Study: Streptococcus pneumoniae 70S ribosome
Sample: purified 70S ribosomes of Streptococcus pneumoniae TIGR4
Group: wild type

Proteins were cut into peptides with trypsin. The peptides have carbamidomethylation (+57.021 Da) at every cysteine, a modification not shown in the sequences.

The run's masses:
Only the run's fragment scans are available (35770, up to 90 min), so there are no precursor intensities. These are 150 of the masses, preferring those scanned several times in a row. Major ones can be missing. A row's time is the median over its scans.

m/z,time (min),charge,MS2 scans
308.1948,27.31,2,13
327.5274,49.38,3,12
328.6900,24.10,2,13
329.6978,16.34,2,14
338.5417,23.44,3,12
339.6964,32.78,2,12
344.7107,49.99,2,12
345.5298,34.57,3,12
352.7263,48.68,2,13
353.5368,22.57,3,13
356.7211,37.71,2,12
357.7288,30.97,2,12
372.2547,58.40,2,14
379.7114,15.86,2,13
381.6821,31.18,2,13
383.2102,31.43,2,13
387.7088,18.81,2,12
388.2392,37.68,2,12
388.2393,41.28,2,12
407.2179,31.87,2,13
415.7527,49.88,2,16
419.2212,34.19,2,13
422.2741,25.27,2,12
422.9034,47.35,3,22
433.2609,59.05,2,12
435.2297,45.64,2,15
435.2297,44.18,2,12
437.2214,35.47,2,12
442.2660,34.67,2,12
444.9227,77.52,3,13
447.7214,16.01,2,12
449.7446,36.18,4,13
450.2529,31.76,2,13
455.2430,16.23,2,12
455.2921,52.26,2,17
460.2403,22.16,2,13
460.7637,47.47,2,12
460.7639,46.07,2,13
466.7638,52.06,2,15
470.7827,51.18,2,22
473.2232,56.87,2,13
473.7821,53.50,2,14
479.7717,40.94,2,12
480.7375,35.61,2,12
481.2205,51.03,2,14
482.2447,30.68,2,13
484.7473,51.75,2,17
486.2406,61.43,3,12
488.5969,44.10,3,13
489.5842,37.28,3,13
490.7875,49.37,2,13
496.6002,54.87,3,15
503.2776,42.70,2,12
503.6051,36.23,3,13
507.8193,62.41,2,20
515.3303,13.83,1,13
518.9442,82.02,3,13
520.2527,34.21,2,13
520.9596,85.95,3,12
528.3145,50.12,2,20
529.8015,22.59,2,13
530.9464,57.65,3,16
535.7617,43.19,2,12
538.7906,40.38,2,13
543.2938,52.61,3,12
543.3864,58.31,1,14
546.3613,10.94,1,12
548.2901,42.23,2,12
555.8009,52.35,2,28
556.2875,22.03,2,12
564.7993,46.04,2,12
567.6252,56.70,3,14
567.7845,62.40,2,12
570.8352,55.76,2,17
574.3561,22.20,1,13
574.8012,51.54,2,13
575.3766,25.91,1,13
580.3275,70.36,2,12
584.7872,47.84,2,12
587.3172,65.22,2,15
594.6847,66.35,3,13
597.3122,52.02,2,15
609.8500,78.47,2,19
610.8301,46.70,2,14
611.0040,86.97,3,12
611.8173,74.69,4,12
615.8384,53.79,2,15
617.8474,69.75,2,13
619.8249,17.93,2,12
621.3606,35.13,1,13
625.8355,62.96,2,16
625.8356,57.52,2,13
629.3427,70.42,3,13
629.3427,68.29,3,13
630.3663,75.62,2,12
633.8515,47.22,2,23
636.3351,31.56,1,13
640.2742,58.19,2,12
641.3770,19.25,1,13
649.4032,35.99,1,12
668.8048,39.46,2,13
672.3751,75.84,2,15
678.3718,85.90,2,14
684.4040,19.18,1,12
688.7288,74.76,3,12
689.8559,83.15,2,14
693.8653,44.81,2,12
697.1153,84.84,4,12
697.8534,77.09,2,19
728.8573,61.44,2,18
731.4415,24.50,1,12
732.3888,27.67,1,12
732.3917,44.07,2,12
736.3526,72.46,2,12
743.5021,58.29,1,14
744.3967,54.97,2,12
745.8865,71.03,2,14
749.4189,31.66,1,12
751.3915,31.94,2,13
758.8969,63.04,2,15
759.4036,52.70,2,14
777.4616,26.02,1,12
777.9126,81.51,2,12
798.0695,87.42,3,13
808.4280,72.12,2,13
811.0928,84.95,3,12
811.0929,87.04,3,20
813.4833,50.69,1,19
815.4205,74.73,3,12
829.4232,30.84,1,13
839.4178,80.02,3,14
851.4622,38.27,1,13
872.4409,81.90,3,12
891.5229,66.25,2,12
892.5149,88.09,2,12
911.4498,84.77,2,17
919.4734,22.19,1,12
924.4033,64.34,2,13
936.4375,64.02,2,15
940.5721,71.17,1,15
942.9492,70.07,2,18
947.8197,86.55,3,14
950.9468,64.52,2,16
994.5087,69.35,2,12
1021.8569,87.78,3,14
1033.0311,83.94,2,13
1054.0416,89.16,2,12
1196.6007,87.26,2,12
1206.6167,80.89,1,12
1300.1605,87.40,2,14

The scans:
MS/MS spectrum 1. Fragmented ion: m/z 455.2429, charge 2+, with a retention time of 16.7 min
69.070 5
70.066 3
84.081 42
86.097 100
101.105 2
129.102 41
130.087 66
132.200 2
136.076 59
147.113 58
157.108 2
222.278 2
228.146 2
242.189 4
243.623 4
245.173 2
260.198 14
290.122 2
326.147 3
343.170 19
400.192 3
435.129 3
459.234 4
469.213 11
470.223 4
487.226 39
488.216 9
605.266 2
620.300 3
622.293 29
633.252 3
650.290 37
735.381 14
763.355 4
Candidate sequences:
1. RADGSYIK | high
Assignments:
m/z 84.081: K-NH3 immonium
m/z 86.097: L/I immonium
m/z 129.102: y1-H2O
m/z 130.087: y1-NH3
m/z 136.076: Y immonium
m/z 147.113: y1
m/z 228.146: b2
m/z 260.198: y2
m/z 326.147: b3-NH3
m/z 343.170: b3
m/z 400.192: b4
m/z 459.234: a5
m/z 469.213: b5-H2O
m/z 487.226: b5
m/z 622.293: a6
m/z 650.290: b6

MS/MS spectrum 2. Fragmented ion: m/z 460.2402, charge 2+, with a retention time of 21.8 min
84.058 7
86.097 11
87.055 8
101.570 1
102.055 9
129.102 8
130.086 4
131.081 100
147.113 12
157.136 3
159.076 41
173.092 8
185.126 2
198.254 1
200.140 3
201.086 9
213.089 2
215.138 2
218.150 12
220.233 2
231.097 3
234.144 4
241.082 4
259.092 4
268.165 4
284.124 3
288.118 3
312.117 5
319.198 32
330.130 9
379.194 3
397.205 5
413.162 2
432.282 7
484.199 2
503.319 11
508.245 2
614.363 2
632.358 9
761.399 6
Candidate sequences:
1. SAEEAITAK | high
Assignments:
m/z 86.097: L/I immonium
m/z 102.055: E immonium
m/z 129.102: y1-H2O
m/z 130.086: y1-NH3
m/z 131.081: a2
m/z 147.113: y1
m/z 159.076: b2
m/z 173.092: int TA
m/z 200.140: y2-H2O
m/z 201.086: int AE
m/z 215.138: int IT
m/z 218.150: y2
m/z 231.097: int EE-CO
m/z 241.082: int EE-H2O
m/z 259.092: int EE
m/z 288.118: b3
m/z 312.117: int AEE-H2O
m/z 319.198: y3
m/z 330.130: int AEE
m/z 432.282: y4
m/z 503.319: y5
m/z 632.358: y6
m/z 761.399: y7

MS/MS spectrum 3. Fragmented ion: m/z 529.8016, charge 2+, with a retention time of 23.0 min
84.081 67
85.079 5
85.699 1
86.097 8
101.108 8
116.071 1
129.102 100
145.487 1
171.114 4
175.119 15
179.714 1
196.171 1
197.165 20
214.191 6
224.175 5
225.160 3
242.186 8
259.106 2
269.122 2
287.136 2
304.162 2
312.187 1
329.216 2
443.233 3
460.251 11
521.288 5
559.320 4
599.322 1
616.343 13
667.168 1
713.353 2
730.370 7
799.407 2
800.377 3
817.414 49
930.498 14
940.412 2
Candidate sequences:
1. KISNGVGVER | high
Assignments:
m/z 84.081: K-NH3 immonium
m/z 86.097: L/I immonium
m/z 101.108: a1
m/z 175.119: y1
m/z 214.191: a2
m/z 224.175: b2-H2O
m/z 225.160: b2-NH3
m/z 242.186: b2
m/z 287.136: y2-NH3
m/z 304.162: y2
m/z 312.187: b3-NH3
m/z 329.216: b3
m/z 460.251: y4
m/z 521.288: p-NH3++
m/z 559.320: y5
m/z 616.343: y6
m/z 713.353: y7-NH3
m/z 799.407: y8-H2O
m/z 817.414: y8
m/z 930.498: y9

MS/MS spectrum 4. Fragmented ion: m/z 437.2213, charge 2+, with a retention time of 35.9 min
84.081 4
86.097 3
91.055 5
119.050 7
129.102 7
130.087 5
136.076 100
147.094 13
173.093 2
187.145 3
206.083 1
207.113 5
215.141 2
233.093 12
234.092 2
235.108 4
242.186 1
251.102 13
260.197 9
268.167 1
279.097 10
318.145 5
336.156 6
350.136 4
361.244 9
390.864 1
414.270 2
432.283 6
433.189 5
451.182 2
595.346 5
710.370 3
Candidate sequences:
1. YDYATLK | high
Assignments:
m/z 84.081: K-NH3 immonium
m/z 86.097: L/I immonium
m/z 129.102: y1-H2O
m/z 130.087: y1-NH3
m/z 136.076: Y immonium
m/z 173.093: int AT
m/z 187.145: int TL-CO
m/z 207.113: int YA-CO
m/z 215.141: int TL
m/z 235.108: int YA
m/z 242.186: y2-H2O
m/z 251.102: a2
m/z 260.197: y2
m/z 279.097: b2
m/z 318.145: int YAT-H2O
m/z 336.156: int YAT
m/z 350.136: int DYA
m/z 361.244: y3
m/z 414.270: y4-H2O
m/z 432.283: y4
m/z 451.182: int DYAT
m/z 595.346: y5
m/z 710.370: y6

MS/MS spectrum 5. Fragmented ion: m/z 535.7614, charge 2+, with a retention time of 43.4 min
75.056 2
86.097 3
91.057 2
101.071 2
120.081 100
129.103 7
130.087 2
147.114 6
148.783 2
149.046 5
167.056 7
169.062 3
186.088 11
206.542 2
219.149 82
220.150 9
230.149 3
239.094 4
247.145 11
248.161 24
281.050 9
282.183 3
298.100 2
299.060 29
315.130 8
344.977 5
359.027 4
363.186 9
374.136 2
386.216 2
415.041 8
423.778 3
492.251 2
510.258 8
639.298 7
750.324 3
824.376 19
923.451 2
Candidate sequences:
1. FVGQEFDTK | high
Assignments:
m/z 101.071: Q immonium
m/z 120.081: F immonium
m/z 129.103: y1-H2O
m/z 130.087: y1-NH3
m/z 147.114: y1
m/z 186.088: int GQ
m/z 219.149: a2
m/z 230.149: y2-H2O
m/z 247.145: b2
m/z 248.161: y2
m/z 315.130: int GQE
m/z 363.186: y3
m/z 492.251: y4-H2O
m/z 510.258: y4
m/z 639.298: y5
m/z 750.324: y6-NH3
m/z 824.376: y7
m/z 923.451: y8

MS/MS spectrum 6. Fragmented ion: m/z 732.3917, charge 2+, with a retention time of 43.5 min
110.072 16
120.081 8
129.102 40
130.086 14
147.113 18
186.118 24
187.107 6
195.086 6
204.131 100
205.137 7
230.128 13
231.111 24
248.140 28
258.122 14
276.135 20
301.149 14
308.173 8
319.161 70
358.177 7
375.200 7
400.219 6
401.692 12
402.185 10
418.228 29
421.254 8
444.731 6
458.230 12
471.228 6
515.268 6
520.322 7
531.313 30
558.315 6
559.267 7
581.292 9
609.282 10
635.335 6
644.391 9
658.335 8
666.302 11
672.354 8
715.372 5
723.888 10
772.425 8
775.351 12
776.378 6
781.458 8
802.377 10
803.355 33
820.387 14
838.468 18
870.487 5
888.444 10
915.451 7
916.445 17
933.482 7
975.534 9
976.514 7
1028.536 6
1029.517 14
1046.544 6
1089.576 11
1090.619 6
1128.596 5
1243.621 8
Candidate sequences:
1. QFVNHGHILVDGK | high
Assignments:
m/z 110.072: H immonium
m/z 120.081: F immonium
m/z 129.102: y1-H2O
m/z 130.086: y1-NH3
m/z 147.113: y1
m/z 187.107: y2-NH3
m/z 195.086: int HG
m/z 204.131: y2
m/z 248.140: a2
m/z 258.122: b2-H2O
m/z 276.135: b2
m/z 301.149: y3-H2O
m/z 308.173: int GHI
m/z 319.161: y3
m/z 358.177: b3-NH3
m/z 375.200: b3
m/z 400.219: y4-H2O
m/z 401.692: b7-H2O++
m/z 402.185: b7-NH3++
m/z 418.228: y4
m/z 421.254: int GHIL
m/z 458.230: b8-H2O++
m/z 471.228: b4-H2O
m/z 515.268: b9-NH3++
m/z 531.313: y5
m/z 609.282: b5-NH3
m/z 644.391: y6
m/z 666.302: b6-NH3
m/z 723.888: p-NH3++
m/z 781.458: y7
m/z 802.377: b7-H2O
m/z 803.355: b7-NH3
m/z 820.387: b7
m/z 838.468: y8
m/z 915.451: b8-H2O
m/z 916.445: b8-NH3
m/z 933.482: b8
m/z 975.534: y9
m/z 1028.536: b9-H2O
m/z 1029.517: b9-NH3
m/z 1046.544: b9
m/z 1089.576: y10
m/z 1128.596: b10-NH3
m/z 1243.621: b11-NH3

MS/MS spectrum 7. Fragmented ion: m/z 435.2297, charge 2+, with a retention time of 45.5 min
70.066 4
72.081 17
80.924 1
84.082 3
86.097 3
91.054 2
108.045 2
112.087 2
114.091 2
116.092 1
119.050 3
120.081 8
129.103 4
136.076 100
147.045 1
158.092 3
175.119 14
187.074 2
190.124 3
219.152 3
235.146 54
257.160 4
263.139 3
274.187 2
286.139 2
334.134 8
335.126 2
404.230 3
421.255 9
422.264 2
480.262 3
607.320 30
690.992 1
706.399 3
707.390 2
Candidate sequences:
1. YVGEFVR | high
Assignments:
m/z 72.081: V immonium
m/z 112.087: R-NH3 immonium
m/z 120.081: F immonium
m/z 136.076: Y immonium
m/z 158.092: y1-NH3
m/z 175.119: y1
m/z 235.146: a2
m/z 257.160: y2-NH3
m/z 263.139: b2
m/z 274.187: y2
m/z 286.139: int VGE
m/z 404.230: y3-NH3
m/z 421.255: y3
m/z 607.320: y5

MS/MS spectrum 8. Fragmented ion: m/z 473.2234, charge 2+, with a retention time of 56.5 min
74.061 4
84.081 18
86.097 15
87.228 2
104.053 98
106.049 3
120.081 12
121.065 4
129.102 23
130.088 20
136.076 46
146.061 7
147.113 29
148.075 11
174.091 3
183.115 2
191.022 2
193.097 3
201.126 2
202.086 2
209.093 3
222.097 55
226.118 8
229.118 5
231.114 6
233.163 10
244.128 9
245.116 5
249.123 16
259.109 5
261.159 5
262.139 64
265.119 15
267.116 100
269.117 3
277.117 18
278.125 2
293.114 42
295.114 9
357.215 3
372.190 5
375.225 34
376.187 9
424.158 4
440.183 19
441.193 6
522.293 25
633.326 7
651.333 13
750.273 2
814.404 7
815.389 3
Candidate sequences:
1. MYEFLDK | high
Assignments:
m/z 84.081: K-NH3 immonium
m/z 86.097: L/I immonium
m/z 104.053: M immonium
m/z 120.081: F immonium
m/z 129.102: y1-H2O
m/z 130.088: y1-NH3
m/z 136.076: Y immonium
m/z 147.113: y1
m/z 229.118: int LD
m/z 233.163: int FL-CO
m/z 244.128: y2-H2O
m/z 245.116: y2-NH3
m/z 249.123: int EF-CO
m/z 259.109: int EF-H2O
m/z 261.159: int FL
m/z 262.139: y2
m/z 265.119: int YE-CO
m/z 267.116: a2
m/z 277.117: int EF
m/z 293.114: int YE
m/z 295.114: b2
m/z 357.215: y3-H2O
m/z 375.225: y3
m/z 376.187: int FLD
m/z 424.158: b3
m/z 440.183: int YEF
m/z 522.293: y4
m/z 633.326: y5-H2O
m/z 651.333: y5
m/z 814.404: y6

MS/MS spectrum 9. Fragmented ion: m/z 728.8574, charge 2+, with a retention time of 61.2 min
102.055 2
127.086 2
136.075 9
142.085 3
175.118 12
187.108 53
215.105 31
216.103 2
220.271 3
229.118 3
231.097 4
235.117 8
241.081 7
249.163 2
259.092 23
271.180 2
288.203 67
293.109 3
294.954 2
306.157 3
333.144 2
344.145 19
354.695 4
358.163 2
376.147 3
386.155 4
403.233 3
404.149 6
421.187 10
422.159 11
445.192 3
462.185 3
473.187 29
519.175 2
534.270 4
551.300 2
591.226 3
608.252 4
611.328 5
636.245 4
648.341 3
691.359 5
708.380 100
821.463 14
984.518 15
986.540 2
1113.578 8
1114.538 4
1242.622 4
Candidate sequences:
1. DVEEYIPHADLR | high
Assignments:
m/z 102.055: E immonium
m/z 136.075: Y immonium
m/z 175.118: y1
m/z 187.108: a2
m/z 215.105: b2
m/z 229.118: int VE
m/z 231.097: int EE-CO
m/z 235.117: int PH
m/z 241.081: int EE-H2O
m/z 259.092: int EE
m/z 271.180: y2-NH3
m/z 288.203: y2
m/z 306.157: int PHA
m/z 344.145: b3
m/z 354.695: y6++
m/z 358.163: int VEE
m/z 403.233: y3
m/z 404.149: int EEY-H2O
m/z 422.159: int EEY
m/z 445.192: a4
m/z 473.187: b4
m/z 534.270: int PHADL
m/z 611.328: y5
m/z 636.245: b5
m/z 691.359: y6-NH3
m/z 708.380: y6
m/z 821.463: y7
m/z 984.518: y8
m/z 1113.578: y9
m/z 1242.622: y10

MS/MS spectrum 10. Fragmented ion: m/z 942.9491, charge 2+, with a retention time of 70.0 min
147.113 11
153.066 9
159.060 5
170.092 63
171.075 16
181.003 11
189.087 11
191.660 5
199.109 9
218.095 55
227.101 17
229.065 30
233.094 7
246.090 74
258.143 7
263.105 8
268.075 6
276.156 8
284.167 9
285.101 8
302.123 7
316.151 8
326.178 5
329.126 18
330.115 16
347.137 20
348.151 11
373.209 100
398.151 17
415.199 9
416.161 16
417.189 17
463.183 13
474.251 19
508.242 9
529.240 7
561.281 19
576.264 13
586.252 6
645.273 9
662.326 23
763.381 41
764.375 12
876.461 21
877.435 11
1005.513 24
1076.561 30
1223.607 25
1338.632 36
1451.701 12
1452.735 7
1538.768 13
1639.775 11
Candidate sequences:
1. NMTSLDFAEITTSTPEK | high
Assignments:
m/z 147.113: y1
m/z 171.075: int TS-H2O
m/z 189.087: int TS
m/z 199.109: int TP
m/z 218.095: a2
m/z 227.101: int PE
m/z 229.065: b2-NH3
m/z 233.094: int MT
m/z 246.090: b2
m/z 258.143: y2-H2O
m/z 276.156: y2
m/z 316.151: int SLD
m/z 329.126: b3-H2O
m/z 330.115: b3-NH3
m/z 347.137: b3
m/z 348.151: int FAE
m/z 373.209: y3
m/z 416.161: b4-H2O
m/z 463.183: int DFAE
m/z 474.251: y4
m/z 529.240: b5-H2O
m/z 561.281: y5
m/z 662.326: y6
m/z 763.381: y7
m/z 876.461: y8
m/z 1005.513: y9
m/z 1076.561: y10
m/z 1223.607: y11
m/z 1338.632: y12
m/z 1451.701: y13
m/z 1538.768: y14
m/z 1639.775: y15

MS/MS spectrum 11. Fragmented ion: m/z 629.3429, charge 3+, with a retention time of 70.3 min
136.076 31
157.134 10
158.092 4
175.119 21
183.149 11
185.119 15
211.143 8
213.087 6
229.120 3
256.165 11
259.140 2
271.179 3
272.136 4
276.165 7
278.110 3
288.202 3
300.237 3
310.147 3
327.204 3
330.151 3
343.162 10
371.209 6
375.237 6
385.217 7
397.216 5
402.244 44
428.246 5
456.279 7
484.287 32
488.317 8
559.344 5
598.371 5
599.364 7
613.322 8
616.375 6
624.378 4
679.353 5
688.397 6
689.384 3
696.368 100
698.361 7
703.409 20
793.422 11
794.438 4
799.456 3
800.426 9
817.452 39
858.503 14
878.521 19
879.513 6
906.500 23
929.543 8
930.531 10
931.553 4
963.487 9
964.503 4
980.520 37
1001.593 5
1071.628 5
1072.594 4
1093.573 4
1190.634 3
Candidate sequences:
1. RDVLPDPLYNSQLVTR | high
Assignments:
m/z 136.076: Y immonium
m/z 158.092: y1-NH3
m/z 175.119: y1
m/z 183.149: int LP-CO
m/z 211.143: int LP
m/z 213.087: int PD
m/z 259.140: y2-NH3
m/z 272.136: b2
m/z 276.165: y2
m/z 371.209: b3
m/z 375.237: y3
m/z 397.216: b7++
m/z 484.287: b4
m/z 488.317: y4
m/z 598.371: y5-H2O
m/z 616.375: y5
m/z 679.353: b6-NH3
m/z 696.368: b6
m/z 703.409: y6
m/z 793.422: b7
m/z 799.456: y7-H2O
m/z 800.426: y7-NH3
m/z 817.452: y7
m/z 906.500: b8
m/z 963.487: y8-NH3
m/z 980.520: y8
m/z 1190.634: y10
Probable co-eluting peptide: ALAAAGLEVTAIR, 2+, precursor 628.37. Ions: b3 256.165, y2 288.202, b4 327.204, y6 688.397, y8 858.503, y9 929.543

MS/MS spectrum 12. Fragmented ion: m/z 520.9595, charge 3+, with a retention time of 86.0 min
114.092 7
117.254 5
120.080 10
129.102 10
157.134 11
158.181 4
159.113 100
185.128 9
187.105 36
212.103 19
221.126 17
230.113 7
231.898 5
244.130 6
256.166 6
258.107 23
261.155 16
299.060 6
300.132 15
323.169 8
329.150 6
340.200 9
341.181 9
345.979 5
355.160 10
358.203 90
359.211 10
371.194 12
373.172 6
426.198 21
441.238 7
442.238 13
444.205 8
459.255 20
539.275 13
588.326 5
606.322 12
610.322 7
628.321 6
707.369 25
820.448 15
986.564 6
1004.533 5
Candidate sequences:
1. SVADAIAILTFTPNK | high
Assignments:
m/z 120.080: F immonium
m/z 129.102: y1-H2O
m/z 157.134: int AI-CO
m/z 159.113: a2
m/z 185.128: int AI
m/z 187.105: b2
m/z 212.103: int PN
m/z 221.126: y4-H2O++
m/z 244.130: y2-NH3
m/z 256.166: int AIA
m/z 258.107: int ADA
m/z 261.155: y2
m/z 341.181: y3-NH3
m/z 355.160: b4-H2O
m/z 358.203: y3
m/z 373.172: b4
m/z 426.198: b5-H2O
m/z 441.238: y4-H2O
m/z 444.205: b5
m/z 459.255: y4
m/z 539.275: b6-H2O
m/z 606.322: y5
m/z 610.322: b7-H2O
m/z 628.321: b7
m/z 707.369: y6
m/z 820.448: y7
m/z 986.564: y9-H2O

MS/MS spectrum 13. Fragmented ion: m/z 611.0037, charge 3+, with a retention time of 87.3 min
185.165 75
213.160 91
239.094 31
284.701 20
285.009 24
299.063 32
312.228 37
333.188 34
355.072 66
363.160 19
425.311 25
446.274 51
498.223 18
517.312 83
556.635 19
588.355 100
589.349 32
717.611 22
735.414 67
Candidate sequences:
1. VLVILEEGNEFAALSAR | high
Assignments:
m/z 185.165: a2
m/z 213.160: b2
m/z 312.228: b3
m/z 333.188: y3
m/z 425.311: b4
m/z 446.274: y4
m/z 517.312: y5
m/z 588.355: y6
m/z 735.414: y7

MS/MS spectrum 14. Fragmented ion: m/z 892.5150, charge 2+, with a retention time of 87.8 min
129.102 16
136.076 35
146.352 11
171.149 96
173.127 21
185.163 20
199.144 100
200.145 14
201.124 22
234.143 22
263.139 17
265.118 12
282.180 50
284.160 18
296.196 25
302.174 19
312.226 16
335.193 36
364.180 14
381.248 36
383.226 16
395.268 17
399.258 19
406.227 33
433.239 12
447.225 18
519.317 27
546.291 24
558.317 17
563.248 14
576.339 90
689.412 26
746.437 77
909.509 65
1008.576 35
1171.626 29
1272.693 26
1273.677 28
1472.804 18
Candidate sequences:
1. VVISLTYVYGIGLATSK | high
Assignments:
m/z 129.102: y1-H2O
m/z 136.076: Y immonium
m/z 171.149: a2
m/z 173.127: int IS-CO
m/z 199.144: b2
m/z 201.124: int IS
m/z 234.143: y2
m/z 263.139: int YV
m/z 265.118: int TY
m/z 312.226: b3
m/z 335.193: y3
m/z 381.248: b4-H2O
m/z 399.258: b4
m/z 406.227: y4
m/z 519.317: y5
m/z 558.317: y6-H2O
m/z 576.339: y6
m/z 689.412: y7
m/z 746.437: y8
m/z 909.509: y9
m/z 1008.576: y10
m/z 1171.626: y11
m/z 1272.693: y12
m/z 1472.804: y14

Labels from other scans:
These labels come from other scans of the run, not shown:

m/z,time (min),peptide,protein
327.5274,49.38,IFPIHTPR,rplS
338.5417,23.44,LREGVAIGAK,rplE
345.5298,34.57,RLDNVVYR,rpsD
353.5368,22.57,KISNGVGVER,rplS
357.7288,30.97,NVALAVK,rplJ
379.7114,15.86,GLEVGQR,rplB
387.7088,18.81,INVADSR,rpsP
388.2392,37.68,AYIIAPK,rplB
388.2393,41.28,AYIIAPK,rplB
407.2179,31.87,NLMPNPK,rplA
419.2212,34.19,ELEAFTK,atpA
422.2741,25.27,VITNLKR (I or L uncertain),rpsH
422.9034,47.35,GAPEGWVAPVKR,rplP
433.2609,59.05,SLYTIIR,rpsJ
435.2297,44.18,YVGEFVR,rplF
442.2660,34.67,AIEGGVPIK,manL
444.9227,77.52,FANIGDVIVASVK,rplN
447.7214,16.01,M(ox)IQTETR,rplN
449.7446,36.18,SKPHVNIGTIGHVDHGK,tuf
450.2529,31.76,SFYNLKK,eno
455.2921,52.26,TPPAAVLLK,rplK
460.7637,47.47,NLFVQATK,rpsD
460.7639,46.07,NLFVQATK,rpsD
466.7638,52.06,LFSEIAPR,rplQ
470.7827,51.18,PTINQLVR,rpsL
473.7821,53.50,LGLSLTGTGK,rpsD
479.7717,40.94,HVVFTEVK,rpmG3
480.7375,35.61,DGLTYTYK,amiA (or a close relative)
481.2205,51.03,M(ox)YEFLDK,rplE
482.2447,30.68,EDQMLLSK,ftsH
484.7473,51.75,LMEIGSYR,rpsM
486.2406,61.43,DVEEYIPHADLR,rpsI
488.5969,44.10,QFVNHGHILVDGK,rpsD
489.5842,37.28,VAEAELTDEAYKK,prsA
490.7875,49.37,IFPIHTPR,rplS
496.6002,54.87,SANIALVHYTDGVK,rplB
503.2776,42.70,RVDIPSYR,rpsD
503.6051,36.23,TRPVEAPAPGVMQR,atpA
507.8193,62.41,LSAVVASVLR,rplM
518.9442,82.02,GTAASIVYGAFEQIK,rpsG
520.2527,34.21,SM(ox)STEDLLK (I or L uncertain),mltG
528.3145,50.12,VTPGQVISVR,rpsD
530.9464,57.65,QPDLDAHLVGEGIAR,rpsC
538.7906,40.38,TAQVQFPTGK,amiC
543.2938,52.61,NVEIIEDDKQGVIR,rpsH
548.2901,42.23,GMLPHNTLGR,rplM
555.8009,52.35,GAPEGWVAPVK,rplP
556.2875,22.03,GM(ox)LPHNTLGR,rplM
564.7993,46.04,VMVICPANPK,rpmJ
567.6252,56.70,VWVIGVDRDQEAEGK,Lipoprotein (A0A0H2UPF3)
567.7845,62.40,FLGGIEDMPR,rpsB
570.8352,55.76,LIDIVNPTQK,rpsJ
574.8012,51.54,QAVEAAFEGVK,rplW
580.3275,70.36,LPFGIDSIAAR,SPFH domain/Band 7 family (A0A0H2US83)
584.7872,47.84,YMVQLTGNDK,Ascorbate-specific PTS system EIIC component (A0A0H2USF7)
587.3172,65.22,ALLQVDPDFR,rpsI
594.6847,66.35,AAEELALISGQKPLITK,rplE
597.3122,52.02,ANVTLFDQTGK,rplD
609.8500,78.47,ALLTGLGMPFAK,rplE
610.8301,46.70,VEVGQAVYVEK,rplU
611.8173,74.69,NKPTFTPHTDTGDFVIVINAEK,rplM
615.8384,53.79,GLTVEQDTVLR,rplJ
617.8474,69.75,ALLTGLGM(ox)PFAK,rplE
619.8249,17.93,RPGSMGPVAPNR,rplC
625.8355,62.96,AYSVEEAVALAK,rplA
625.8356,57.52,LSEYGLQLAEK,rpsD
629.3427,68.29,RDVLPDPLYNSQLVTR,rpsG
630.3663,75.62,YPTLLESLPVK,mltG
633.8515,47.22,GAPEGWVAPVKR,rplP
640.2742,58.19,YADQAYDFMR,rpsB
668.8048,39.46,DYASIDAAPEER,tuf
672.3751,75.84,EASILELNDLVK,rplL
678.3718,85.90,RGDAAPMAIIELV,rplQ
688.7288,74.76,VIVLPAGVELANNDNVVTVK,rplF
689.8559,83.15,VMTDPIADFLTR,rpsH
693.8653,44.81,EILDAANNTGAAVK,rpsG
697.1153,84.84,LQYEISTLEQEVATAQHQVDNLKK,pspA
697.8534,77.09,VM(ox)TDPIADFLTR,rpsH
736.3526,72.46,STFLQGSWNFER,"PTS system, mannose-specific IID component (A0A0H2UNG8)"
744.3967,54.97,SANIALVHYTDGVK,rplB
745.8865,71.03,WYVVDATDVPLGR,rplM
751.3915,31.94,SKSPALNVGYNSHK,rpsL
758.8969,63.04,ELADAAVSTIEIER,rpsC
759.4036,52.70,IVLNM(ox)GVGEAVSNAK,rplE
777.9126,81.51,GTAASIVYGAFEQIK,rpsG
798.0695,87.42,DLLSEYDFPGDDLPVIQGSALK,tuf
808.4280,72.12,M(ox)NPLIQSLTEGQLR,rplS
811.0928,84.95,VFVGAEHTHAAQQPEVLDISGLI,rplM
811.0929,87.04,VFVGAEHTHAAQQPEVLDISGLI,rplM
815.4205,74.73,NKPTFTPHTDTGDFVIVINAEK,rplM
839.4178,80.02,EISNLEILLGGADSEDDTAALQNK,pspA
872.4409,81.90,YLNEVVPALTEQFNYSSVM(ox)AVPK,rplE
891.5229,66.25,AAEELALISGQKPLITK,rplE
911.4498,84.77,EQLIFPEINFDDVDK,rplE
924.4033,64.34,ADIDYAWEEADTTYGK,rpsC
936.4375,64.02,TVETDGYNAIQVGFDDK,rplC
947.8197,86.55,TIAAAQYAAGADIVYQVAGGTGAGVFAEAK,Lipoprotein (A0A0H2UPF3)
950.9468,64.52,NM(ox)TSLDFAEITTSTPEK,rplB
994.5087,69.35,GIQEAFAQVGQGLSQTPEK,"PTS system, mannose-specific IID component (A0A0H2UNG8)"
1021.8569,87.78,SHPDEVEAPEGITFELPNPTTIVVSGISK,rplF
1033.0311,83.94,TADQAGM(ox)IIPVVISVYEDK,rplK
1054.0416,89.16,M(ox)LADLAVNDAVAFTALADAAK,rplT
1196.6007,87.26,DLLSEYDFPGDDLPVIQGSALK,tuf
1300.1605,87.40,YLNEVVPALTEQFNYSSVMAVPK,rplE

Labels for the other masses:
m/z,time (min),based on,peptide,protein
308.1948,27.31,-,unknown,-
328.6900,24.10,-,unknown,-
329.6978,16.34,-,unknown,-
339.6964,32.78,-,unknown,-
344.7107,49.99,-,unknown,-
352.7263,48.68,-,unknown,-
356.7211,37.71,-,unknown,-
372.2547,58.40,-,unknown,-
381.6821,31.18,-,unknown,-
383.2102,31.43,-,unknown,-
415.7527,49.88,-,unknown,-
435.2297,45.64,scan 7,YVGEFVR,rplF
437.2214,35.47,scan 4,YDYATLK,pspA
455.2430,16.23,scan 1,RADGSYIK,rplN
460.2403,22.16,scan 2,SAEEAITAK,rplO
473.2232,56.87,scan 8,MYEFLDK,rplE
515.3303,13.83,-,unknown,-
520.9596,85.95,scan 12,SVADAIAILTFTPNK,rplV
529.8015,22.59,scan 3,KISNGVGVER,rplS
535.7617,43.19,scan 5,FVGQEFDTK,rpsA
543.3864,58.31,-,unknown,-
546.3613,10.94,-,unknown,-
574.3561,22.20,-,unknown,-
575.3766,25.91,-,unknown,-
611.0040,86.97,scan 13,VLVILEEGNEFAALSAR,rplD
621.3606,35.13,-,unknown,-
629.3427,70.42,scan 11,RDVLPDPLYNSQLVTR,rpsG
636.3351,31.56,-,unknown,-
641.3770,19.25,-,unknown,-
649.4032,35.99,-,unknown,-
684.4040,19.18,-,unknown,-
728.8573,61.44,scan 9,DVEEYIPHADLR,rpsI
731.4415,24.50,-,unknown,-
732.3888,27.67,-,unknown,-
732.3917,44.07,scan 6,QFVNHGHILVDGK,rpsD
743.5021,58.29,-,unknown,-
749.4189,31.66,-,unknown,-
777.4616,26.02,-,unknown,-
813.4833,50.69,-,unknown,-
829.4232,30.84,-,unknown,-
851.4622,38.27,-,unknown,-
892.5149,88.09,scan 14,VVISLTYVYGIGLATSK,rpsM
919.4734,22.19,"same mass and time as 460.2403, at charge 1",SAEEAITAK,rplO
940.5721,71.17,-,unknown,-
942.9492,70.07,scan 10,NMTSLDFAEITTSTPEK,rplB
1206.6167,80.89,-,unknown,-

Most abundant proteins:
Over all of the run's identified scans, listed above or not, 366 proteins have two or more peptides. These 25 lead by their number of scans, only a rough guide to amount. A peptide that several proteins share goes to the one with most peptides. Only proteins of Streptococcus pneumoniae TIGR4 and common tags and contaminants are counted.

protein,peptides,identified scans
"Large ribosomal subunit protein uL5 (rplE, Q97SV1)",18,750
"Large ribosomal subunit protein uL2 (rplB, Q97SV2)",26,572
"Large ribosomal subunit protein uL1 (rplA, P66095)",13,537
"Small ribosomal subunit protein uS4 (rpsD, P66565)",23,448
"Large ribosomal subunit protein uL3 (rplC, Q97SV5)",16,383
"Large ribosomal subunit protein uL4 (rplD, Q97SV4)",9,368
"Large ribosomal subunit protein uL13 (rplM, A0A0H2UNF0)",13,346
"Large ribosomal subunit protein bL19 (rplS, Q97QC6)",14,307
"Pneumococcal surface protein A (pspA, A0A0H2UMZ8)",43,287
"Large ribosomal subunit protein bL17 (rplQ, Q97ST6)",10,281
"Elongation factor Tu (tuf, P64030)",25,272
"Small ribosomal subunit protein uS2 (rpsB, Q97N56)",18,270
"Large ribosomal subunit protein uL6 (rplF, Q97SU7)",13,265
"Large ribosomal subunit protein uL22 (rplV, P61182)",14,257
"Large ribosomal subunit protein uL14 (rplN, P0A473)",13,242
"Small ribosomal subunit protein uS12 (rpsL, P0A4A7)",16,233
"Endolytic murein transglycosylase (mltG, Q8CYJ8)",34,227
"Small ribosomal subunit protein uS7 (rpsG, Q8CWU6)",19,219
"Amino acid ABC transporter, amino acid-binding protein/permease protein (SP_1241, A0A0H2UQ91)",33,218
"ATP-dependent zinc metalloprotease FtsH (ftsH, O69076)",37,209
"Large ribosomal subunit protein bL12 (rplL, P0A471)",11,208
"Serine/threonine-protein kinase StkP (stkP, Q97PA9)",40,207
"Enolase (eno, Q97QS2)",28,207
"Large ribosomal subunit protein uL10 (rplJ, P66050)",16,207
"Foldase protein PrsA (prsA, Q97R51)",27,206